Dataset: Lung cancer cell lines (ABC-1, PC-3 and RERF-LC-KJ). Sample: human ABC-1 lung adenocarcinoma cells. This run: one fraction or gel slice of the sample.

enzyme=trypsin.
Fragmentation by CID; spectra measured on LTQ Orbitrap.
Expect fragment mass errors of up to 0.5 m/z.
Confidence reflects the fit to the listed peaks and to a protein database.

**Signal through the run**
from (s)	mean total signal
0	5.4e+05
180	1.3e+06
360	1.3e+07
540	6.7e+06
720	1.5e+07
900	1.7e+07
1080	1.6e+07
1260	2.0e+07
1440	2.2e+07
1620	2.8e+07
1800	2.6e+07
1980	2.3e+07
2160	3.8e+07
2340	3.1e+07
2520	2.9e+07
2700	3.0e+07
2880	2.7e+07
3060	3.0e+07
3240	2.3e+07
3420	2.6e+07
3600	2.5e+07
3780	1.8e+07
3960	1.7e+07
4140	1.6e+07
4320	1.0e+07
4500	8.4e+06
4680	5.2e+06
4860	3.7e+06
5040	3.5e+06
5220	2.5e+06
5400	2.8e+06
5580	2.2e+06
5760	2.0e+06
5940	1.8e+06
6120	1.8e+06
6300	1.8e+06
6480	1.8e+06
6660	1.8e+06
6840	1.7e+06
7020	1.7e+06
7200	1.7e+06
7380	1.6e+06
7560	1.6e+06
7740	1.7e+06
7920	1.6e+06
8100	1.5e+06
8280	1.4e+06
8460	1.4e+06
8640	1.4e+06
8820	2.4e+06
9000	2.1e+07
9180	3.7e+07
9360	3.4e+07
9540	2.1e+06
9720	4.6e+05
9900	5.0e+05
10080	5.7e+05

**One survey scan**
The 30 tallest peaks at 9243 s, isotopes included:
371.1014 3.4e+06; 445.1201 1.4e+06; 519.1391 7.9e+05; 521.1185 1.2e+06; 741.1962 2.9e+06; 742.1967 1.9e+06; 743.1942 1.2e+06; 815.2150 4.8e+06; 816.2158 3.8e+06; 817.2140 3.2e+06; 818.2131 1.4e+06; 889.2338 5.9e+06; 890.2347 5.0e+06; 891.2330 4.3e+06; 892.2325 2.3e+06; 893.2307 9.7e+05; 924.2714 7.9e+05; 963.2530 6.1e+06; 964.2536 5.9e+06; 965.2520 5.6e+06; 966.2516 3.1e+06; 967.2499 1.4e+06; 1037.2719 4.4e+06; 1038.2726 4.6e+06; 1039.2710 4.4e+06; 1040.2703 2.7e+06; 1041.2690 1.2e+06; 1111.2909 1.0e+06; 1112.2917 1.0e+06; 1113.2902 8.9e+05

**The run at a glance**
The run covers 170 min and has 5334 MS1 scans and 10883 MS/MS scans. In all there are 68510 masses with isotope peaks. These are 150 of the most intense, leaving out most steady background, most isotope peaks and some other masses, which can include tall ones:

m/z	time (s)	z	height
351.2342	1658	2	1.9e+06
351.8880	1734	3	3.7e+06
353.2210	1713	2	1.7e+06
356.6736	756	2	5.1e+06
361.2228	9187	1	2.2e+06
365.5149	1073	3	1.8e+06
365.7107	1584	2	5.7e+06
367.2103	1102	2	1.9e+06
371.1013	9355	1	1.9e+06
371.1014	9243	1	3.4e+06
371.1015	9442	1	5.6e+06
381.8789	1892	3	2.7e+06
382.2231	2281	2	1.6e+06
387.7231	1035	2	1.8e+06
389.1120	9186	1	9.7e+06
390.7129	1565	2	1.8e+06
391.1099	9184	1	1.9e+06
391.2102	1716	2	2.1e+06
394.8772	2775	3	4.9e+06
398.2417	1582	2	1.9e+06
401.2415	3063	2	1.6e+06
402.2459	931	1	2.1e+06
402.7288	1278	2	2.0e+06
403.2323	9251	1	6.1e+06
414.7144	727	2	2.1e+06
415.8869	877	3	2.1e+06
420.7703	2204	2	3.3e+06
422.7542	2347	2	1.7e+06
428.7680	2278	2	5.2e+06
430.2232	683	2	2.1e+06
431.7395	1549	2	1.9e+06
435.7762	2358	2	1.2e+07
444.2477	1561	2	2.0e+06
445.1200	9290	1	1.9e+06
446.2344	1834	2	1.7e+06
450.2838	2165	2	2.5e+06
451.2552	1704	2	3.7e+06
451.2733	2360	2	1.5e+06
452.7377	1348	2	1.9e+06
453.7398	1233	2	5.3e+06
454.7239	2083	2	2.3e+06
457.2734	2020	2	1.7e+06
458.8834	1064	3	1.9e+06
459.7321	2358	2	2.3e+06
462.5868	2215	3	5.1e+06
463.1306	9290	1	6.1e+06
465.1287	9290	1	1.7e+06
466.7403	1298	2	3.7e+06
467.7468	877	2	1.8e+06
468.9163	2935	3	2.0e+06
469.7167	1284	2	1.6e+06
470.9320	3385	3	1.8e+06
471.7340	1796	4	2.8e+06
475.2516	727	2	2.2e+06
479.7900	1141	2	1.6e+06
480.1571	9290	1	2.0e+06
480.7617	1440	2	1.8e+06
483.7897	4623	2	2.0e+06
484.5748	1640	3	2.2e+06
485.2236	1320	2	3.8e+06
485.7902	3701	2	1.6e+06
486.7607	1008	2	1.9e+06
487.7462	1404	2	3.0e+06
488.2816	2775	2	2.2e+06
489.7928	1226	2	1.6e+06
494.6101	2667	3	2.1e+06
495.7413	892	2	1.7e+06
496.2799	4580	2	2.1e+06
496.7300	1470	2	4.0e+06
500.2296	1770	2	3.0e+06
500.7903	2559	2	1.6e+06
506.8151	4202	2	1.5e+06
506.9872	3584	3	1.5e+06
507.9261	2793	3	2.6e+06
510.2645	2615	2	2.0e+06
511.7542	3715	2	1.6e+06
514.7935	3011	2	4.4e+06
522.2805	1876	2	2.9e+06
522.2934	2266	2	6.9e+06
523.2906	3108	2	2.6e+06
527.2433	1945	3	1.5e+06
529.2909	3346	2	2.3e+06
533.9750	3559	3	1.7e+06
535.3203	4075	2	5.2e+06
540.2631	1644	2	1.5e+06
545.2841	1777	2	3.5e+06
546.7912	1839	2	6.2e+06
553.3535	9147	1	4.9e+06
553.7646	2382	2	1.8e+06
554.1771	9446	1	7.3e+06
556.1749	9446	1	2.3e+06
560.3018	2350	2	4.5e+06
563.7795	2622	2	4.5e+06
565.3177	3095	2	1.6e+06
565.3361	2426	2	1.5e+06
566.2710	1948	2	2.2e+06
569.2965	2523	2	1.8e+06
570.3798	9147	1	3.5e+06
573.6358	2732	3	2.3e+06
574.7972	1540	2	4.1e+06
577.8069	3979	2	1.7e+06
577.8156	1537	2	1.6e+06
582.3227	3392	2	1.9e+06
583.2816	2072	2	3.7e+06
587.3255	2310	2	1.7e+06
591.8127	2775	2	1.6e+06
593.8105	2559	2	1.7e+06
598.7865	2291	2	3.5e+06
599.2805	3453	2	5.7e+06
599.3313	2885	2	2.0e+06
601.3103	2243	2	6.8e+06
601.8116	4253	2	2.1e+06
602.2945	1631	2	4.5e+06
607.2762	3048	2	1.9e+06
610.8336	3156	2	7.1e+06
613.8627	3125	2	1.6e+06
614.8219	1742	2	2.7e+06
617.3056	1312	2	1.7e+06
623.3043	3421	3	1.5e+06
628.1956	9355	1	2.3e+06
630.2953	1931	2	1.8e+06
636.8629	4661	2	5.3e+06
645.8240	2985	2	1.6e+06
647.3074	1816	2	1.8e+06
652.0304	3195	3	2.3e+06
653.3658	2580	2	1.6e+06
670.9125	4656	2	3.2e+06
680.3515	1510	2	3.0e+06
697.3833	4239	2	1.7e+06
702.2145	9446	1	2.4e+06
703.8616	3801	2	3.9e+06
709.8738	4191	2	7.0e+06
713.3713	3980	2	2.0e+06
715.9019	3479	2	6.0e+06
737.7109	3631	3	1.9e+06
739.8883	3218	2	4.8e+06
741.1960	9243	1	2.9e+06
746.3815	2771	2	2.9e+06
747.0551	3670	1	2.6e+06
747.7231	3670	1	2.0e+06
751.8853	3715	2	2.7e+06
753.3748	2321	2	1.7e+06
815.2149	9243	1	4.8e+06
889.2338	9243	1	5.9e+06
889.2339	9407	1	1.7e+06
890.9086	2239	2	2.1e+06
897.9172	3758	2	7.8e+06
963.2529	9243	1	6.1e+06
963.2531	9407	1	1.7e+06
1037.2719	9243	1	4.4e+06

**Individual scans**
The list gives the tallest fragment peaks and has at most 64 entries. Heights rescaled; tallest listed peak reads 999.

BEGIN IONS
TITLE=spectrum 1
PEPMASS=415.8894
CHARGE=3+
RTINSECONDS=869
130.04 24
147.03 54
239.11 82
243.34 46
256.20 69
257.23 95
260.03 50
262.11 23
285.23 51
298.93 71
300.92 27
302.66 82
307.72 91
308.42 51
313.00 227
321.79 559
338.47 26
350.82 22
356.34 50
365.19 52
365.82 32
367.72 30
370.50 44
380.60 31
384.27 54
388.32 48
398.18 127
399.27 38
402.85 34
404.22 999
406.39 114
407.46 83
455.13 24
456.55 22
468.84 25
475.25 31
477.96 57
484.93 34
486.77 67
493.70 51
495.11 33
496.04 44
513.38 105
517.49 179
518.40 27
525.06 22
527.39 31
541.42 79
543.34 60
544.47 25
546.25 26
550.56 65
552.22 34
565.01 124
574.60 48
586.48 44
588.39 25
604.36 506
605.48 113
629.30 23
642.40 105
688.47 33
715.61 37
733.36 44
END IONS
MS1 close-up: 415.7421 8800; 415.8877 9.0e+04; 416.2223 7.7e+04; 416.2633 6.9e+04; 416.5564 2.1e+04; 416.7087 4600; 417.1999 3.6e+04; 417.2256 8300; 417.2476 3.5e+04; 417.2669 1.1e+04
Top candidate: VRQEESEQIK
Estimated confidence: 99%
Explained peaks:
b5++: 321.79
y5: 604.36
y4: 517.49
y9-H2O++: 565.01
y5 iso1: 605.48
b4: 513.38
b5: 642.40
b4++: 257.23
b2-NH3: 239.11
y5++: 302.66
b2: 256.20
b3: 384.27
b6++: 365.19
y3: 388.32
y6: 733.36
y4 iso1: 518.40

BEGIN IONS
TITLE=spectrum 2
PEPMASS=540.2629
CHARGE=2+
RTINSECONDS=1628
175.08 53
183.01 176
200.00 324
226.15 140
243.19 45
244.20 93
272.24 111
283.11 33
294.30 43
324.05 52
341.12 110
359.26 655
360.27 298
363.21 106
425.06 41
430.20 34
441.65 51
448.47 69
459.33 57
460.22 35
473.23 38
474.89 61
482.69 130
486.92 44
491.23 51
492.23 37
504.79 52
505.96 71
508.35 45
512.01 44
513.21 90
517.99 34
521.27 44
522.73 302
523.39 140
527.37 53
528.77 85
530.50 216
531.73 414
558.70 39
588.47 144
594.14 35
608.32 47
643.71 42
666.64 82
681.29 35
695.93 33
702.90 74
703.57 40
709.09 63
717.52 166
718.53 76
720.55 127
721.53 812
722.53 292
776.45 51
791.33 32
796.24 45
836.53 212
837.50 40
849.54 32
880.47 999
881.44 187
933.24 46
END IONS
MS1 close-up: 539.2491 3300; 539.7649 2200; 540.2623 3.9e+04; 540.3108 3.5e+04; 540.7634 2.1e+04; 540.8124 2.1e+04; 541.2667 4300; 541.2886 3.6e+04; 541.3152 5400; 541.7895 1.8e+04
Top candidate: AQYEDIANR
Estimated confidence: 99%
Explained peaks:
y7: 880.47
y6++: 359.26
prec-H2O++: 531.73
b2: 200.00
y7 iso1: 881.44
b2-NH3: 183.01
y6: 717.52
y5: 588.47
b6: 720.55
y2-NH3: 272.24
b3: 363.21
y6 iso1: 718.53
y1: 175.08
y4: 473.23
b7: 791.33

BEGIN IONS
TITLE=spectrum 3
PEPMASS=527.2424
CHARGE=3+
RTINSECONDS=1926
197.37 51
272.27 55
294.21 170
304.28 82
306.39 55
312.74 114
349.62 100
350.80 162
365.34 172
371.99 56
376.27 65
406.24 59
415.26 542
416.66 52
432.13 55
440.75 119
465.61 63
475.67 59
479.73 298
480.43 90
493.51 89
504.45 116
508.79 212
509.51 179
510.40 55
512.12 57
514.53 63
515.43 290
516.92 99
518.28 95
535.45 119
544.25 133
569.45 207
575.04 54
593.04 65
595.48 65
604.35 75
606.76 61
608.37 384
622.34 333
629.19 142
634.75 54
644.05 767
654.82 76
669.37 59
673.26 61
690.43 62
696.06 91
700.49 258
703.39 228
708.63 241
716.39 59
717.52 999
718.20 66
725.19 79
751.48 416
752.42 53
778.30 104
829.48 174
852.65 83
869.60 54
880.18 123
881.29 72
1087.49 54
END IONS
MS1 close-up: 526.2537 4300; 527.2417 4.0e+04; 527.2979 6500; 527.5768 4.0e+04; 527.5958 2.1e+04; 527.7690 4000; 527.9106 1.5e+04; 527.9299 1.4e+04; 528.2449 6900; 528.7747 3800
Top candidate: RPAEDMEEEQAFK
Estimated confidence: 99%
Explained peaks:
b12++: 717.52
b11++: 644.05
b7++: 415.26
y6: 751.48
b10++: 608.37
y5: 622.34
b8++: 479.73
b6: 700.49
b12-H2O++: 708.63
y12-H2O++: 703.39
b5: 569.45
b7: 829.48
y3: 365.34
y2: 294.21
b6++: 350.80
b9++: 544.25
y7++: 440.75
b9-H2O++: 535.45
y4: 493.51
y5-H2O: 604.35
y6++: 376.27
b9: 1087.49
y6 iso1: 752.42

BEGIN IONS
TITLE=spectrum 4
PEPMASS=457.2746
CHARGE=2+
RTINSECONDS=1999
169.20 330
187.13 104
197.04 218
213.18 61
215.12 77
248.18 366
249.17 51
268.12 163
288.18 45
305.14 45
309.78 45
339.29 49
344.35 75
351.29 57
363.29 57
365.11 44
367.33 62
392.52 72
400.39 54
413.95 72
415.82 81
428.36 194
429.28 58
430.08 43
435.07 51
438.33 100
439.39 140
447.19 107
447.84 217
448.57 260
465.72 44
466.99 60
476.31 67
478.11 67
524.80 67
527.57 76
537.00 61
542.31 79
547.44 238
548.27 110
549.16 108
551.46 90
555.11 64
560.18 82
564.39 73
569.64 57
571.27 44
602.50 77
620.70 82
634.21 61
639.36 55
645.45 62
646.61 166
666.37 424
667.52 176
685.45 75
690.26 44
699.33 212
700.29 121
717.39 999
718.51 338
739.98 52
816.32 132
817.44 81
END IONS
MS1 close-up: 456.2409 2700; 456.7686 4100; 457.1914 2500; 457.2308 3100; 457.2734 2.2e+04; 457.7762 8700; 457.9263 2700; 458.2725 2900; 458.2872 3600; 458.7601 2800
Top candidate: PVAVALDTK
Estimated confidence: 99%
Explained peaks:
y7: 717.39
b7: 666.37
y2: 248.18
y7 iso1: 718.51
a2: 169.20
prec-H2O++: 448.57
y5: 547.44
b2: 197.04
y7-H2O: 699.33
b7 iso1: 667.52
y6: 646.61
b3: 268.12
y8: 816.32
y7-H2O iso1: 700.29
y5 iso1: 548.27
b5: 438.33
b6: 551.46
y8 iso1: 817.44
y4: 476.31
b4: 367.33
y3: 363.29

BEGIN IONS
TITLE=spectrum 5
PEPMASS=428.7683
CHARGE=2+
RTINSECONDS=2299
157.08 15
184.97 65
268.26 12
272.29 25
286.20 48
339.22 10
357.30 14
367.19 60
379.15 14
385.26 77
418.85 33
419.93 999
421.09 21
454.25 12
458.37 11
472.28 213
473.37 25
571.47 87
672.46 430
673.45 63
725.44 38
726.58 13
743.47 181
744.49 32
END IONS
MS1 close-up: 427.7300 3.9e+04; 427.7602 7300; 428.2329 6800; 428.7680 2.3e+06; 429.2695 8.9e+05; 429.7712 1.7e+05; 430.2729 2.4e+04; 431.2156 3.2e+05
Top candidate: VTIASLPR
Estimated confidence: 75%
Also possible: VGEIAVLR 5%
The fragments do not clearly separate these candidates.
Explained peaks (first sequence):
prec-H2O++: 419.93
y4 or b5: 472.28
a3: 286.20
y1-H2O: 157.08

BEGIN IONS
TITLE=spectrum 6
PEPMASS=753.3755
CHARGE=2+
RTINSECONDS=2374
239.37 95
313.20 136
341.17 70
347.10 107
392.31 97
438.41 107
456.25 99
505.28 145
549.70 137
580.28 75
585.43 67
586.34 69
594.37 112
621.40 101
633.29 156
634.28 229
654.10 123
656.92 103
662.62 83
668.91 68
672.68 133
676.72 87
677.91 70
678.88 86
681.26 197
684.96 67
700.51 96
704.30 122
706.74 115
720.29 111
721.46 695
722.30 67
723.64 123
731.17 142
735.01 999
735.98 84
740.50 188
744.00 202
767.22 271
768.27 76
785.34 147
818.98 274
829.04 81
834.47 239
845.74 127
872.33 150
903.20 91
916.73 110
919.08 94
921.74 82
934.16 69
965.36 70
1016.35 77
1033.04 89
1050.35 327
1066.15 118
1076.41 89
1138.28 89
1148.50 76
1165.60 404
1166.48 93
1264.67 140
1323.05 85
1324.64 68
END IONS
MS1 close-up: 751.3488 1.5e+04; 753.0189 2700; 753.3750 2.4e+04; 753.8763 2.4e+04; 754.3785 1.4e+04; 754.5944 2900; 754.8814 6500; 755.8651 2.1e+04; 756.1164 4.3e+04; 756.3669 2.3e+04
Top candidate: LGAVDESLSEETQK
Estimated confidence: 99%
Explained peaks:
y6: 721.46
y10: 1165.60
y9: 1050.35
y7: 834.47
y5: 634.28
b9: 872.33
b8: 785.34
y4: 505.28
y11: 1264.67
a4: 313.20
y6-NH3: 704.30
b5-H2O: 438.41
b5: 456.25
y10 iso1: 1166.48
y10-NH3: 1148.50
b4: 341.17
b6: 585.43
y6 iso1: 722.30

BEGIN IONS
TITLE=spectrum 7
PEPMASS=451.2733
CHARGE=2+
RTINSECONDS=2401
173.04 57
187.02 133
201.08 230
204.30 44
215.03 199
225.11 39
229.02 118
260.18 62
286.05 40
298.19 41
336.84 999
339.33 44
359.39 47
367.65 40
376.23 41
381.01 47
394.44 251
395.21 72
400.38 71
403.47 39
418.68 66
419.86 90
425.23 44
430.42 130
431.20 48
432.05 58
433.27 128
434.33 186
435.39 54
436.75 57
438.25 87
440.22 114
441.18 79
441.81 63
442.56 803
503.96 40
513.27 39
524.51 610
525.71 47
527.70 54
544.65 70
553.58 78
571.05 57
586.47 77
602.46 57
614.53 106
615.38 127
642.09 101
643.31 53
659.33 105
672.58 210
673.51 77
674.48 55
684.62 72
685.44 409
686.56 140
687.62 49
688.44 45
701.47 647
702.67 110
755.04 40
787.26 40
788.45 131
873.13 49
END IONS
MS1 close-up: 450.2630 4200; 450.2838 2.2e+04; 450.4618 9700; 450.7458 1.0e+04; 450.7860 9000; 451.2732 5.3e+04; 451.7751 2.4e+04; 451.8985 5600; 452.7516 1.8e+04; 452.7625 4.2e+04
Top candidate: LSDGVAVLK
Estimated confidence: 99%
Explained peaks:
prec-H2O++: 442.56
y7: 701.47
b2: 201.08
y8: 788.45
y4: 430.42
y7 iso1: 702.67
y6: 586.47
y2: 260.18
a2: 173.04
y3: 359.39
b3-H2O: 298.19

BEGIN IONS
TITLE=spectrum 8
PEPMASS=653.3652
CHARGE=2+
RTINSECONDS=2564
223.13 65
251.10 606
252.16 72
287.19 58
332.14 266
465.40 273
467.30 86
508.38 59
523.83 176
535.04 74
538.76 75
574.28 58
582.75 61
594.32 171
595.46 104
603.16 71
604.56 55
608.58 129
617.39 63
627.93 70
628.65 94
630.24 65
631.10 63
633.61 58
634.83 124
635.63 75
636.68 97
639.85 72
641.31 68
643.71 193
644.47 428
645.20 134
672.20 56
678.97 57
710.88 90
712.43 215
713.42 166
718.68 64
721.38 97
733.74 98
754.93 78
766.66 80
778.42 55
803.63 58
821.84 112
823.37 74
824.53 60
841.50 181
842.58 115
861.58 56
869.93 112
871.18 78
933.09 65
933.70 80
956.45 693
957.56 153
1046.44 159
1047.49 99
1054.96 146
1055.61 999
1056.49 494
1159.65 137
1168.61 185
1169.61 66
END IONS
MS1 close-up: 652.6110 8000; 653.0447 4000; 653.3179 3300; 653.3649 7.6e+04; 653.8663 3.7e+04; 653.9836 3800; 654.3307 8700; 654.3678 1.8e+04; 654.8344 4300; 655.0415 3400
Top candidate: HLVDEPQNLIK
Estimated confidence: 99%
Explained peaks:
y9: 1055.61
y8: 956.45
b2: 251.10
y9 iso1: 1056.49
prec-H2O++: 644.47
b4: 465.40
b3-H2O: 332.14
y6: 712.43
y10: 1168.61
y7: 841.50
b9++: 523.83
b5: 594.32
b9: 1046.44
y8 iso1: 957.56
b10: 1159.65
y7 iso1: 842.58
b9 iso1: 1047.49
b8++: 467.30
y10 iso1: 1169.61
a2: 223.13

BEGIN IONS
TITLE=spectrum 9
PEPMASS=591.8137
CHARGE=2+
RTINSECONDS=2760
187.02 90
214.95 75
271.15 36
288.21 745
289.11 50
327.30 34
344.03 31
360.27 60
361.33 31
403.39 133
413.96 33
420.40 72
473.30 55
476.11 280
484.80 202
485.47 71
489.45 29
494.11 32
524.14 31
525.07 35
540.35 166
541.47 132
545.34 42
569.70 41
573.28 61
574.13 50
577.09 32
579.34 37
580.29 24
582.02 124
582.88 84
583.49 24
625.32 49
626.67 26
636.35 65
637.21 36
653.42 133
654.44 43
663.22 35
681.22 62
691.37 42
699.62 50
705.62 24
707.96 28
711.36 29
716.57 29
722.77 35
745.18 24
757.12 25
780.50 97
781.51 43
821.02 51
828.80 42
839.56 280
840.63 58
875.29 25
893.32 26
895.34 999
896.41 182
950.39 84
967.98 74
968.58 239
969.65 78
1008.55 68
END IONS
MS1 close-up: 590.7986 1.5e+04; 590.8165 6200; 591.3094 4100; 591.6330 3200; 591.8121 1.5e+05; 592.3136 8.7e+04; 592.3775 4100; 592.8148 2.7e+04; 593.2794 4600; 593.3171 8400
Top candidate: TLEGELHDLR
Estimated confidence: 99%
Explained peaks:
b8: 895.34
y2: 288.21
y7: 839.56
y8: 968.58
y8++: 484.80
b8 iso1: 896.41
y4: 540.35
y3: 403.39
y5: 653.42
b7: 780.50
a2: 187.02
y8-H2O: 950.39
y8 iso1: 969.65
b9: 1008.55
y5-NH3: 636.35
y7 iso1: 840.63
b6-H2O: 625.32
b7 iso1: 781.51
y5 iso1: 654.44
y2-NH3: 271.15
y5-NH3 iso1: 637.21

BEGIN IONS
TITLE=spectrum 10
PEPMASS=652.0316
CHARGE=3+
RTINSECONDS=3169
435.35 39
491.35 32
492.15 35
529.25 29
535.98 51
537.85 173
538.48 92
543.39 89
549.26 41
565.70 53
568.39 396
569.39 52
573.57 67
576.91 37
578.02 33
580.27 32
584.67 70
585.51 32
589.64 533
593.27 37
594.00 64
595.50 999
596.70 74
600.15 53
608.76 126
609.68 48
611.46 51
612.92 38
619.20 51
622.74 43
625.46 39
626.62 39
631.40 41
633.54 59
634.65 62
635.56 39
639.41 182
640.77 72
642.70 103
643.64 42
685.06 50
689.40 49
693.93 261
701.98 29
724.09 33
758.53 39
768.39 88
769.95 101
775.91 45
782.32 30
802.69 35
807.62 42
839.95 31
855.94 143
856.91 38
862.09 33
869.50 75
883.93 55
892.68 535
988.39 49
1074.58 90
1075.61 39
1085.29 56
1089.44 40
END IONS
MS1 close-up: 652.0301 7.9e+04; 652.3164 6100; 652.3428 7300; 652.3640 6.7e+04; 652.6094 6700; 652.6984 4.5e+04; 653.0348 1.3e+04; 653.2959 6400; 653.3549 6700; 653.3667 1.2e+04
Top candidate: VAPEEHPVLLTEAPLNPK
Estimated confidence: 65%
Also possible: VAPDEHPILLTEAPLNPK 20%
The fragments do not clearly separate these candidates.
Explained peaks (first sequence):
y16+++: 595.50
y16++: 892.68
y5: 568.39
b13++: 693.93
y6: 639.41
b16++: 855.94
b10++: 543.39
y7: 768.39
y8: 869.50
y5 iso1: 569.39

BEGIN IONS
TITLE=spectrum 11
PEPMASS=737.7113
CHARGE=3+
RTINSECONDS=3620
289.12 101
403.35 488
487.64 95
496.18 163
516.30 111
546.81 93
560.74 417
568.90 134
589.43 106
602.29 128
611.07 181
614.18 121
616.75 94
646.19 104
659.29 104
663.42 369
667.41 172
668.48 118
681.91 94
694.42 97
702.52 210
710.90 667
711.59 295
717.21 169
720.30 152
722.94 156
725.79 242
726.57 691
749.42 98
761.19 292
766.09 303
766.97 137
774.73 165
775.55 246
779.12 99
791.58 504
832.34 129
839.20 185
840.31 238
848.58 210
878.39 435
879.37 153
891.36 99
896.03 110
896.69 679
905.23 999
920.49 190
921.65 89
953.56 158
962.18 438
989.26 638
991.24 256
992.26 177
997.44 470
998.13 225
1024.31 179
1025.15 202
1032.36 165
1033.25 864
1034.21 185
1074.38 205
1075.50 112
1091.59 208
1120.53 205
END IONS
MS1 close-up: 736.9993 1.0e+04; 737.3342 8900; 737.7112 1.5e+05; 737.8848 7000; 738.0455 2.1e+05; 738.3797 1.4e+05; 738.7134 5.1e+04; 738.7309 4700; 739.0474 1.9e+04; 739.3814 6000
Top candidate: LGEHNIDVLEGNEQFINAAK
Estimated confidence: 99%
Explained peaks:
b16++: 905.23
b19++: 1033.25
b13++: 710.90
y7: 791.58
y4: 403.35
b18++: 997.44
b17++: 962.18
b8: 878.39
b10++: 560.74
y6: 663.42
b15++: 848.58
y10: 1091.59
b10: 1120.53
y8: 920.49
y11++: 611.07
y12++: 667.41
y13++: 717.21
y14++ or b14++: 774.73
b8 iso1: 879.37
y5: 516.30
b11++: 589.43
y3: 289.12
y8 iso1: 921.65

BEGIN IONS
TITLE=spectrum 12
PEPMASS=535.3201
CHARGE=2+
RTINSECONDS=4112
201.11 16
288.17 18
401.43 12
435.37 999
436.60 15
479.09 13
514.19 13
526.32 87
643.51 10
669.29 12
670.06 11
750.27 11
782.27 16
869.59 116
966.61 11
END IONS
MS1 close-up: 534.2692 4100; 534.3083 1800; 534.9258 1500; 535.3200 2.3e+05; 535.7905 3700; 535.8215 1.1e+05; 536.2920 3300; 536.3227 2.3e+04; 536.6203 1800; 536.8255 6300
Top candidate: LSPEELLLR
Estimated confidence: 99%
Explained peaks:
y7++: 435.37
y7: 869.59
prec-H2O++: 526.32
y2: 288.17
b6: 669.29

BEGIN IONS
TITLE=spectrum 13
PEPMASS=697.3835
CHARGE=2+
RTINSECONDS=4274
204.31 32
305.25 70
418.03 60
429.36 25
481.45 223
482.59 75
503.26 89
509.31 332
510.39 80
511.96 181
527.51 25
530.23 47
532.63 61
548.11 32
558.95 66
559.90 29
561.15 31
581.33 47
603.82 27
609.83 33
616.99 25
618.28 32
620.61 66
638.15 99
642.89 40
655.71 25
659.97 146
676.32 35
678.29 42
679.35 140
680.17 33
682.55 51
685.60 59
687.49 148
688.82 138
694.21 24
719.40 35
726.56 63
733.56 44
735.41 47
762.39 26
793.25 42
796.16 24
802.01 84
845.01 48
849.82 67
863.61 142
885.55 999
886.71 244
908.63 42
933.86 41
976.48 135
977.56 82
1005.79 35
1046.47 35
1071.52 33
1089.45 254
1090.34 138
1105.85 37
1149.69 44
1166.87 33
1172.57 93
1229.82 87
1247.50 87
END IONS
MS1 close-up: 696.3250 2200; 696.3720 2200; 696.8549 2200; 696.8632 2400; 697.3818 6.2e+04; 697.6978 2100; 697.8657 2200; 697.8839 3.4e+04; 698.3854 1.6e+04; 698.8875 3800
Top candidate: (-17.03)-QLFHPEQLITGK
Estimated confidence: 70%
Also possible: (-17.03)-QIFHPEQLITGK 25%
Leucine and isoleucine cannot be told apart here.
Explained peaks (first sequence):
y8: 885.55
b4: 509.31
y8 iso1: 886.71
y9++: 511.96
b7: 863.61
b8: 976.48
b10-H2O: 1172.57
b11-H2O: 1229.82
b8 iso1: 977.56
b4 iso1: 510.39
y3: 305.25
b6: 735.41
b9-H2O: 1071.52
y2: 204.31

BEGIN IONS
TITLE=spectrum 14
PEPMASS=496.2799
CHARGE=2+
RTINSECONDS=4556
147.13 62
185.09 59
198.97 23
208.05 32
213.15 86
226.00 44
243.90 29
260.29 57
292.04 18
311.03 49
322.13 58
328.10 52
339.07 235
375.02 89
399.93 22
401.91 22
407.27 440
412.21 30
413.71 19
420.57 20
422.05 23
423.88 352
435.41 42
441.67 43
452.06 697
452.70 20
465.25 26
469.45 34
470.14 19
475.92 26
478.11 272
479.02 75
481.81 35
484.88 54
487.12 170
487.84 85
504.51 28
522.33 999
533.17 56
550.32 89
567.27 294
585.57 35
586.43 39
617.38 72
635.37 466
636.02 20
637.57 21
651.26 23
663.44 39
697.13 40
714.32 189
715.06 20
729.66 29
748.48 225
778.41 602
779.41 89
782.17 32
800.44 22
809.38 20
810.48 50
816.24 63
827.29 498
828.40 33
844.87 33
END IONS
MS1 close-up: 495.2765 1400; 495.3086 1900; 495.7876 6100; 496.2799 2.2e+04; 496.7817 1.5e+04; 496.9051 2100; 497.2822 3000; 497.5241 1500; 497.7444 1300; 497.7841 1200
Top candidate: ENLLDFIK
Estimated confidence: 99%
Explained peaks:
y4: 522.33
y5: 635.37
y3: 407.27
b5-H2O: 567.27
b3-H2O: 339.07
y6: 748.48
b6-H2O: 714.32
prec-H2O++: 487.12
y6++: 375.02
y5-H2O: 617.38
y1: 147.13
y2: 260.29

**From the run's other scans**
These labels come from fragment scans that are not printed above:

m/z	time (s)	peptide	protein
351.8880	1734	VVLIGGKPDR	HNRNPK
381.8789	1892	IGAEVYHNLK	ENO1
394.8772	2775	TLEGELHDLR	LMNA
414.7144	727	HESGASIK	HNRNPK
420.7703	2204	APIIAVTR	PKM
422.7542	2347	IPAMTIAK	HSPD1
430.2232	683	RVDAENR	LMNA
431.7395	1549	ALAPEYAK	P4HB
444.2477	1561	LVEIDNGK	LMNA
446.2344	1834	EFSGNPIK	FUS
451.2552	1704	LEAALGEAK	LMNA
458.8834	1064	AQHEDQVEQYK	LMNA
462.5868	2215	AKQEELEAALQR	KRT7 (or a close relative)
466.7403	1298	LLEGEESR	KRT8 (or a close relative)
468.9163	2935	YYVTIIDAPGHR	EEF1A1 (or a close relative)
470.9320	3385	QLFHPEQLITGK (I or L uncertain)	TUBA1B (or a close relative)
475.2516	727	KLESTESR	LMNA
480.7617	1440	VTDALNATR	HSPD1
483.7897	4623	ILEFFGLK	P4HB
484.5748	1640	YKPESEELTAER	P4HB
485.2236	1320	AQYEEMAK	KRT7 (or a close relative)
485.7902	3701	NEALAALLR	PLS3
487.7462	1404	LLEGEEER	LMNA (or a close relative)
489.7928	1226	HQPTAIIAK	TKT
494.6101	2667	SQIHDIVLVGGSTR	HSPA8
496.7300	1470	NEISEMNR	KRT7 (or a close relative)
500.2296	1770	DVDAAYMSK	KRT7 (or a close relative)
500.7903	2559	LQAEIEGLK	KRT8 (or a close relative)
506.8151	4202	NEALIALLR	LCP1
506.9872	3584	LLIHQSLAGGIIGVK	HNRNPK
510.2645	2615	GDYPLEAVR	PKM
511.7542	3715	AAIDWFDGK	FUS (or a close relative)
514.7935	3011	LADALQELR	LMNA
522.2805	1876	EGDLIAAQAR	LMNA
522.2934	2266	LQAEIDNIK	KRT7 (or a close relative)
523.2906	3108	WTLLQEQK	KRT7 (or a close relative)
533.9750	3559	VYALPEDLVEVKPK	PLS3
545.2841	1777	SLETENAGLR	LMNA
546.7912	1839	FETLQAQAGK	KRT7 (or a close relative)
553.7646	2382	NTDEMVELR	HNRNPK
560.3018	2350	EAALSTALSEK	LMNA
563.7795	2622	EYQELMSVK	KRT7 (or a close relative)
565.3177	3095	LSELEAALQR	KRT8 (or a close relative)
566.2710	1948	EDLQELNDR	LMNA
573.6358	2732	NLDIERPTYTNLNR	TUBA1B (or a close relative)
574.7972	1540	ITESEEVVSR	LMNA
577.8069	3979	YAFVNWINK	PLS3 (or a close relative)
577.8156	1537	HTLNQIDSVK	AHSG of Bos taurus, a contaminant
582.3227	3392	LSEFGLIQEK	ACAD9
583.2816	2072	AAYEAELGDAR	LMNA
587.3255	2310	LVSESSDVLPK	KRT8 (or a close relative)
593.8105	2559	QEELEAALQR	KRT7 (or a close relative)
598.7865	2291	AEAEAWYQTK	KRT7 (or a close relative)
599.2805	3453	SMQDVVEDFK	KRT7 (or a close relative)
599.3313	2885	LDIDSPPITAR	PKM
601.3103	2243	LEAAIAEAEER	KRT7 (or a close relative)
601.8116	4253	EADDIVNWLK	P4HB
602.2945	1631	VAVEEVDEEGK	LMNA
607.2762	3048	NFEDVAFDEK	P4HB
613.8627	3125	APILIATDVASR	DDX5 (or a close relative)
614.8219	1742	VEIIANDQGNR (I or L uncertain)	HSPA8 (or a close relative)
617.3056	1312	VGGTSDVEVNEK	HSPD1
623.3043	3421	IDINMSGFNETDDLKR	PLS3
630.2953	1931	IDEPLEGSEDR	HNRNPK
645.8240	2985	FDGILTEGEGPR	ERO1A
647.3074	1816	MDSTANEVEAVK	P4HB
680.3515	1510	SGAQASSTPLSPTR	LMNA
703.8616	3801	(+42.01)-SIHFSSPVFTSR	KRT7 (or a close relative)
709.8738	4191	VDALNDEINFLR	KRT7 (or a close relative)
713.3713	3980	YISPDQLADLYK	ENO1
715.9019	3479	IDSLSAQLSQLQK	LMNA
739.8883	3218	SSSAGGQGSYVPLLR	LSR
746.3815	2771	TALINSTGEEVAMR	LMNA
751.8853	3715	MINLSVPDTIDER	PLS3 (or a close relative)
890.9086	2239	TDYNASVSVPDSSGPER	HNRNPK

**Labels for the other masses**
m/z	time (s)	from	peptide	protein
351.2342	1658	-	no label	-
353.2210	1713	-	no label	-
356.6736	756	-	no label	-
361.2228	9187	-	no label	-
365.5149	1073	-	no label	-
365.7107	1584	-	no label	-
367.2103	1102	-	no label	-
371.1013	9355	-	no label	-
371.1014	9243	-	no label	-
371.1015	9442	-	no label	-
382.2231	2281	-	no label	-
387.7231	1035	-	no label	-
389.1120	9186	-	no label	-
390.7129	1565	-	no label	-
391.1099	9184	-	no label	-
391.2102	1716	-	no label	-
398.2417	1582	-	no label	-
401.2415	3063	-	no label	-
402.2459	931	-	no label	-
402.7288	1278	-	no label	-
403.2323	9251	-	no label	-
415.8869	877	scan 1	VRQEESEQIK	KRT7 (or a close relative)
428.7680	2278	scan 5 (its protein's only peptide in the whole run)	VTIASLPR (uncertain)	IRAG2, if the peptide is right (rests on one peptide)
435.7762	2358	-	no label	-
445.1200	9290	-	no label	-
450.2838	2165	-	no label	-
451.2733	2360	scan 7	LSDGVAVLK	HSPD1
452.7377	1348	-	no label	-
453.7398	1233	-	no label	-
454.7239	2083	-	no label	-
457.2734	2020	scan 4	PVAVALDTK	PKM
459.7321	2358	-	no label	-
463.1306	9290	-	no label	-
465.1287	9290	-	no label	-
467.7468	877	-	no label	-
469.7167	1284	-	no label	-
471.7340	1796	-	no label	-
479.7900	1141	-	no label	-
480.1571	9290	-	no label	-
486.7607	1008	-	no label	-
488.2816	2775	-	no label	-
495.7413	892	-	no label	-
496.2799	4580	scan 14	ENLLDFIK	P4HB
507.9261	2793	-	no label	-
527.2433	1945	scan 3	RPAEDMEEEQAFK	HNRNPK
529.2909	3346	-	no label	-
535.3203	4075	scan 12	LSPEELLLR	PLS3 (or a close relative)
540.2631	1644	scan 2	AQYEDIANR	KRT8 (or a close relative)
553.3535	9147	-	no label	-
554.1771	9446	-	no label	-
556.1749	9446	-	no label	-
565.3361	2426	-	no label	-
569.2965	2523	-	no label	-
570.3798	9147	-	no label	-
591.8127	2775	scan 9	TLEGELHDLR	LMNA
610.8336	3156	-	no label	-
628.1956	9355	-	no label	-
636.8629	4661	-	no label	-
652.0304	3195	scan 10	VAPEEHPVLLTEAPLNPK (uncertain)	ACTG1 (or a close relative), if the peptide is right
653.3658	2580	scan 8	HLVDEPQNLIK	ALB of Bos taurus, a contaminant
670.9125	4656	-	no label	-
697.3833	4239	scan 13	(-17.03)-QLFHPEQLITGK (I or L uncertain)	TUBA1B (or a close relative)
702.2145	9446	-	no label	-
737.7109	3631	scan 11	LGEHNIDVLEGNEQFINAAK	Trypsin (P00761) of Sus scrofa, a contaminant
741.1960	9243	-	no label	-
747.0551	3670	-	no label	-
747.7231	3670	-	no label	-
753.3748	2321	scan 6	LGAVDESLSEETQK	ERO1A
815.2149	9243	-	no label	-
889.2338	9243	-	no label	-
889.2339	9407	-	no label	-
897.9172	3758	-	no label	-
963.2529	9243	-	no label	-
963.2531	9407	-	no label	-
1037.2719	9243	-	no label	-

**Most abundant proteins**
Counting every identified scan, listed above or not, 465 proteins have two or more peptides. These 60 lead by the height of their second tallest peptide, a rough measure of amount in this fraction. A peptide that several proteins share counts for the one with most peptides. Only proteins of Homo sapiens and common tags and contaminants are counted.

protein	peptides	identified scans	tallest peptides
Keratin, type II cytoskeletal 7 (KRT7, P08729)	26	90	7.3e+06 7.0e+06 6.9e+06
Prelamin-A/C (LMNA, P02545)	46	106	6.0e+06 4.9e+06 4.5e+06
Keratin, type II cytoskeletal 8 (KRT8, P05787)	36	61	7.3e+06 3.7e+06 1.7e+06
Plastin-3 (PLS3, P13797)	39	72	5.2e+06 2.7e+06 1.7e+06
Heat shock cognate 71 kDa protein (HSPA8, P11142)	29	70	2.9e+06 2.7e+06 2.1e+06
Heterogeneous nuclear ribonucleoprotein K (HNRNPK, P61978)	21	49	3.7e+06 2.3e+06 2.1e+06
Tubulin alpha-1B chain (TUBA1B, P68363) (or a close relative)	20	39	2.3e+06 2.3e+06 2.3e+06
Pyruvate kinase PKM (PKM, P14618)	38	60	3.3e+06 2.1e+06 2.0e+06
Protein disulfide-isomerase (P4HB, P07237)	33	51	2.2e+06 2.1e+06 2.1e+06
Alpha-enolase (ENO1, P06733)	19	31	2.7e+06 2.0e+06 1.3e+06
Elongation factor 1-alpha 1 (EEF1A1, P68104) (or a close relative)	16	24	2.2e+06 2.0e+06 1.5e+06
Trypsin (P00761, Sus scrofa), a common contaminant	6	14	9.2e+06 1.9e+06 1.5e+06
60 kDa heat shock protein, mitochondrial (HSPD1, P10809)	28	46	2.3e+06 1.8e+06 1.8e+06
ERO1-like protein alpha (ERO1A, Q96HE7)	17	26	1.7e+06 1.6e+06 1.5e+06
Actin, cytoplasmic 2 (ACTG1, P63261) (or a close relative)	13	23	2.3e+06 1.6e+06 1.4e+06
RNA-binding protein FUS (FUS, P35637)	12	16	1.7e+06 1.6e+06 1.5e+06
Plastin-2 (LCP1, P13796)	25	44	1.5e+06 1.4e+06 1.3e+06
Transketolase (TKT, P29401)	22	32	1.6e+06 1.4e+06 1.4e+06
Tubulin beta-4B chain (TUBB4B, P68371)	25	52	1.7e+06 1.3e+06 1.1e+06
Heat shock 70 kDa protein 1A (HSPA1A, P0DMV8)	19	36	1.4e+06 1.3e+06 1.2e+06
Albumin (ALB, P02769, Bos taurus), a common contaminant	26	34	1.6e+06 1.1e+06 9.4e+05
Alpha-2-HS-glycoprotein (AHSG, P12763, Bos taurus), a common contaminant	11	17	1.6e+06 1.1e+06 7.0e+05
Heterogeneous nuclear ribonucleoprotein Q (SYNCRIP, O60506)	21	27	1.3e+06 8.5e+05 7.0e+05
Stress-induced-phosphoprotein 1 (STIP1, P31948)	34	41	1.1e+06 8.3e+05 7.8e+05
Probable ATP-dependent RNA helicase DDX5 (DDX5, P17844)	22	27	1.6e+06 8.2e+05 7.1e+05
Bifunctional purine biosynthesis protein ATIC (ATIC, P31939)	24	30	7.8e+05 7.6e+05 6.4e+05
Cytoskeleton-associated protein 4 (CKAP4, Q07065)	27	36	8.1e+05 7.2e+05 7.0e+05
Polyadenylate-binding protein 1 (PABPC1, P11940)	27	37	7.8e+05 7.1e+05 6.6e+05
T-complex protein 1 subunit gamma (CCT3, P49368)	21	27	1.0e+06 6.8e+05 5.5e+05
Heterogeneous nuclear ribonucleoprotein L (HNRNPL, P14866)	17	30	1.2e+06 6.5e+05 6.5e+05
KH domain-containing, RNA-binding, signal transduction-associated protein 1 (KHDRBS1, Q07666)	6	9	1.1e+06 6.4e+05 2.9e+05
Ras GTPase-activating protein-binding protein 1 (G3BP1, Q13283)	18	28	7.4e+05 6.1e+05 5.2e+05
Protein disulfide-isomerase A3 (PDIA3, P30101)	20	24	8.3e+05 6.1e+05 5.7e+05
Lamin-B2 (LMNB2, Q03252)	27	32	6.0e+05 5.9e+05 4.4e+05
X-ray repair cross-complementing protein 6 (XRCC6, P12956)	19	24	5.8e+05 5.8e+05 5.5e+05
Stress-70 protein, mitochondrial (HSPA9, P38646)	28	37	6.2e+05 5.5e+05 4.8e+05
T-complex protein 1 subunit zeta (CCT6A, P40227)	11	13	5.7e+05 5.5e+05 4.0e+05
Endoplasmic reticulum chaperone BiP (HSPA5, P11021)	22	29	8.4e+05 5.4e+05 3.9e+05
Dihydrolipoyllysine-residue acetyltransferase component of pyruvate dehydrogenase complex, mitochondrial (DLAT, P10515)	12	16	5.4e+05 5.3e+05 5.1e+05
Far upstream element-binding protein 1 (FUBP1, Q96AE4)	23	30	6.1e+05 5.0e+05 4.8e+05
T-complex protein 1 subunit theta (CCT8, P50990)	23	28	5.0e+05 5.0e+05 3.6e+05
T-complex protein 1 subunit eta (CCT7, Q99832)	13	17	5.3e+05 5.0e+05 3.8e+05
Coiled-coil domain-containing protein 6 (CCDC6, Q16204)	18	20	6.6e+05 4.8e+05 4.5e+05
Heterogeneous nuclear ribonucleoprotein M (HNRNPM, P52272)	38	49	6.1e+05 4.6e+05 3.9e+05
EH domain-containing protein 4 (EHD4, Q9H223)	19	25	8.0e+05 4.5e+05 4.2e+05
Non-POU domain-containing octamer-binding protein (NONO, Q15233)	19	29	4.4e+05 4.3e+05 3.6e+05
T-complex protein 1 subunit alpha (TCP1, P17987)	12	14	4.6e+05 4.3e+05 4.2e+05
Adenylyl cyclase-associated protein 1 (CAP1, Q01518)	16	20	6.4e+05 3.9e+05 3.6e+05
Paraspeckle component 1 (PSPC1, Q8WXF1)	16	23	4.4e+05 3.8e+05 3.5e+05
T-complex protein 1 subunit epsilon (CCT5, P48643)	12	15	4.2e+05 3.8e+05 2.9e+05
Tubulin beta chain (TUBB, P07437)	4	5	6.6e+05 3.7e+05 2.2e+05
Alkaline phosphatase, placental type (ALPP, P05187)	19	20	4.7e+05 3.6e+05 3.5e+05
Retinaldehyde dehydrogenase 3 (ALDH1A3, P47895)	13	14	6.9e+05 3.6e+05 3.0e+05
Insulin-like growth factor 2 mRNA-binding protein 3 (IGF2BP3, O00425)	15	19	4.0e+05 3.5e+05 2.5e+05
Protein disulfide-isomerase A4 (PDIA4, P13667)	23	31	3.8e+05 3.4e+05 3.2e+05
Ubiquilin-1 (UBQLN1, Q9UMX0)	11	20	4.7e+05 3.4e+05 1.8e+05
Calreticulin (CALR, P27797)	14	17	5.1e+05 3.4e+05 2.5e+05
Polypyrimidine tract-binding protein 1 (PTBP1, P26599)	9	10	3.8e+05 3.4e+05 3.0e+05
Glutaminase kidney isoform, mitochondrial (GLS, O94925)	13	18	4.2e+05 3.3e+05 3.1e+05
Coatomer subunit delta (ARCN1, P48444)	11	16	4.4e+05 3.3e+05 2.2e+05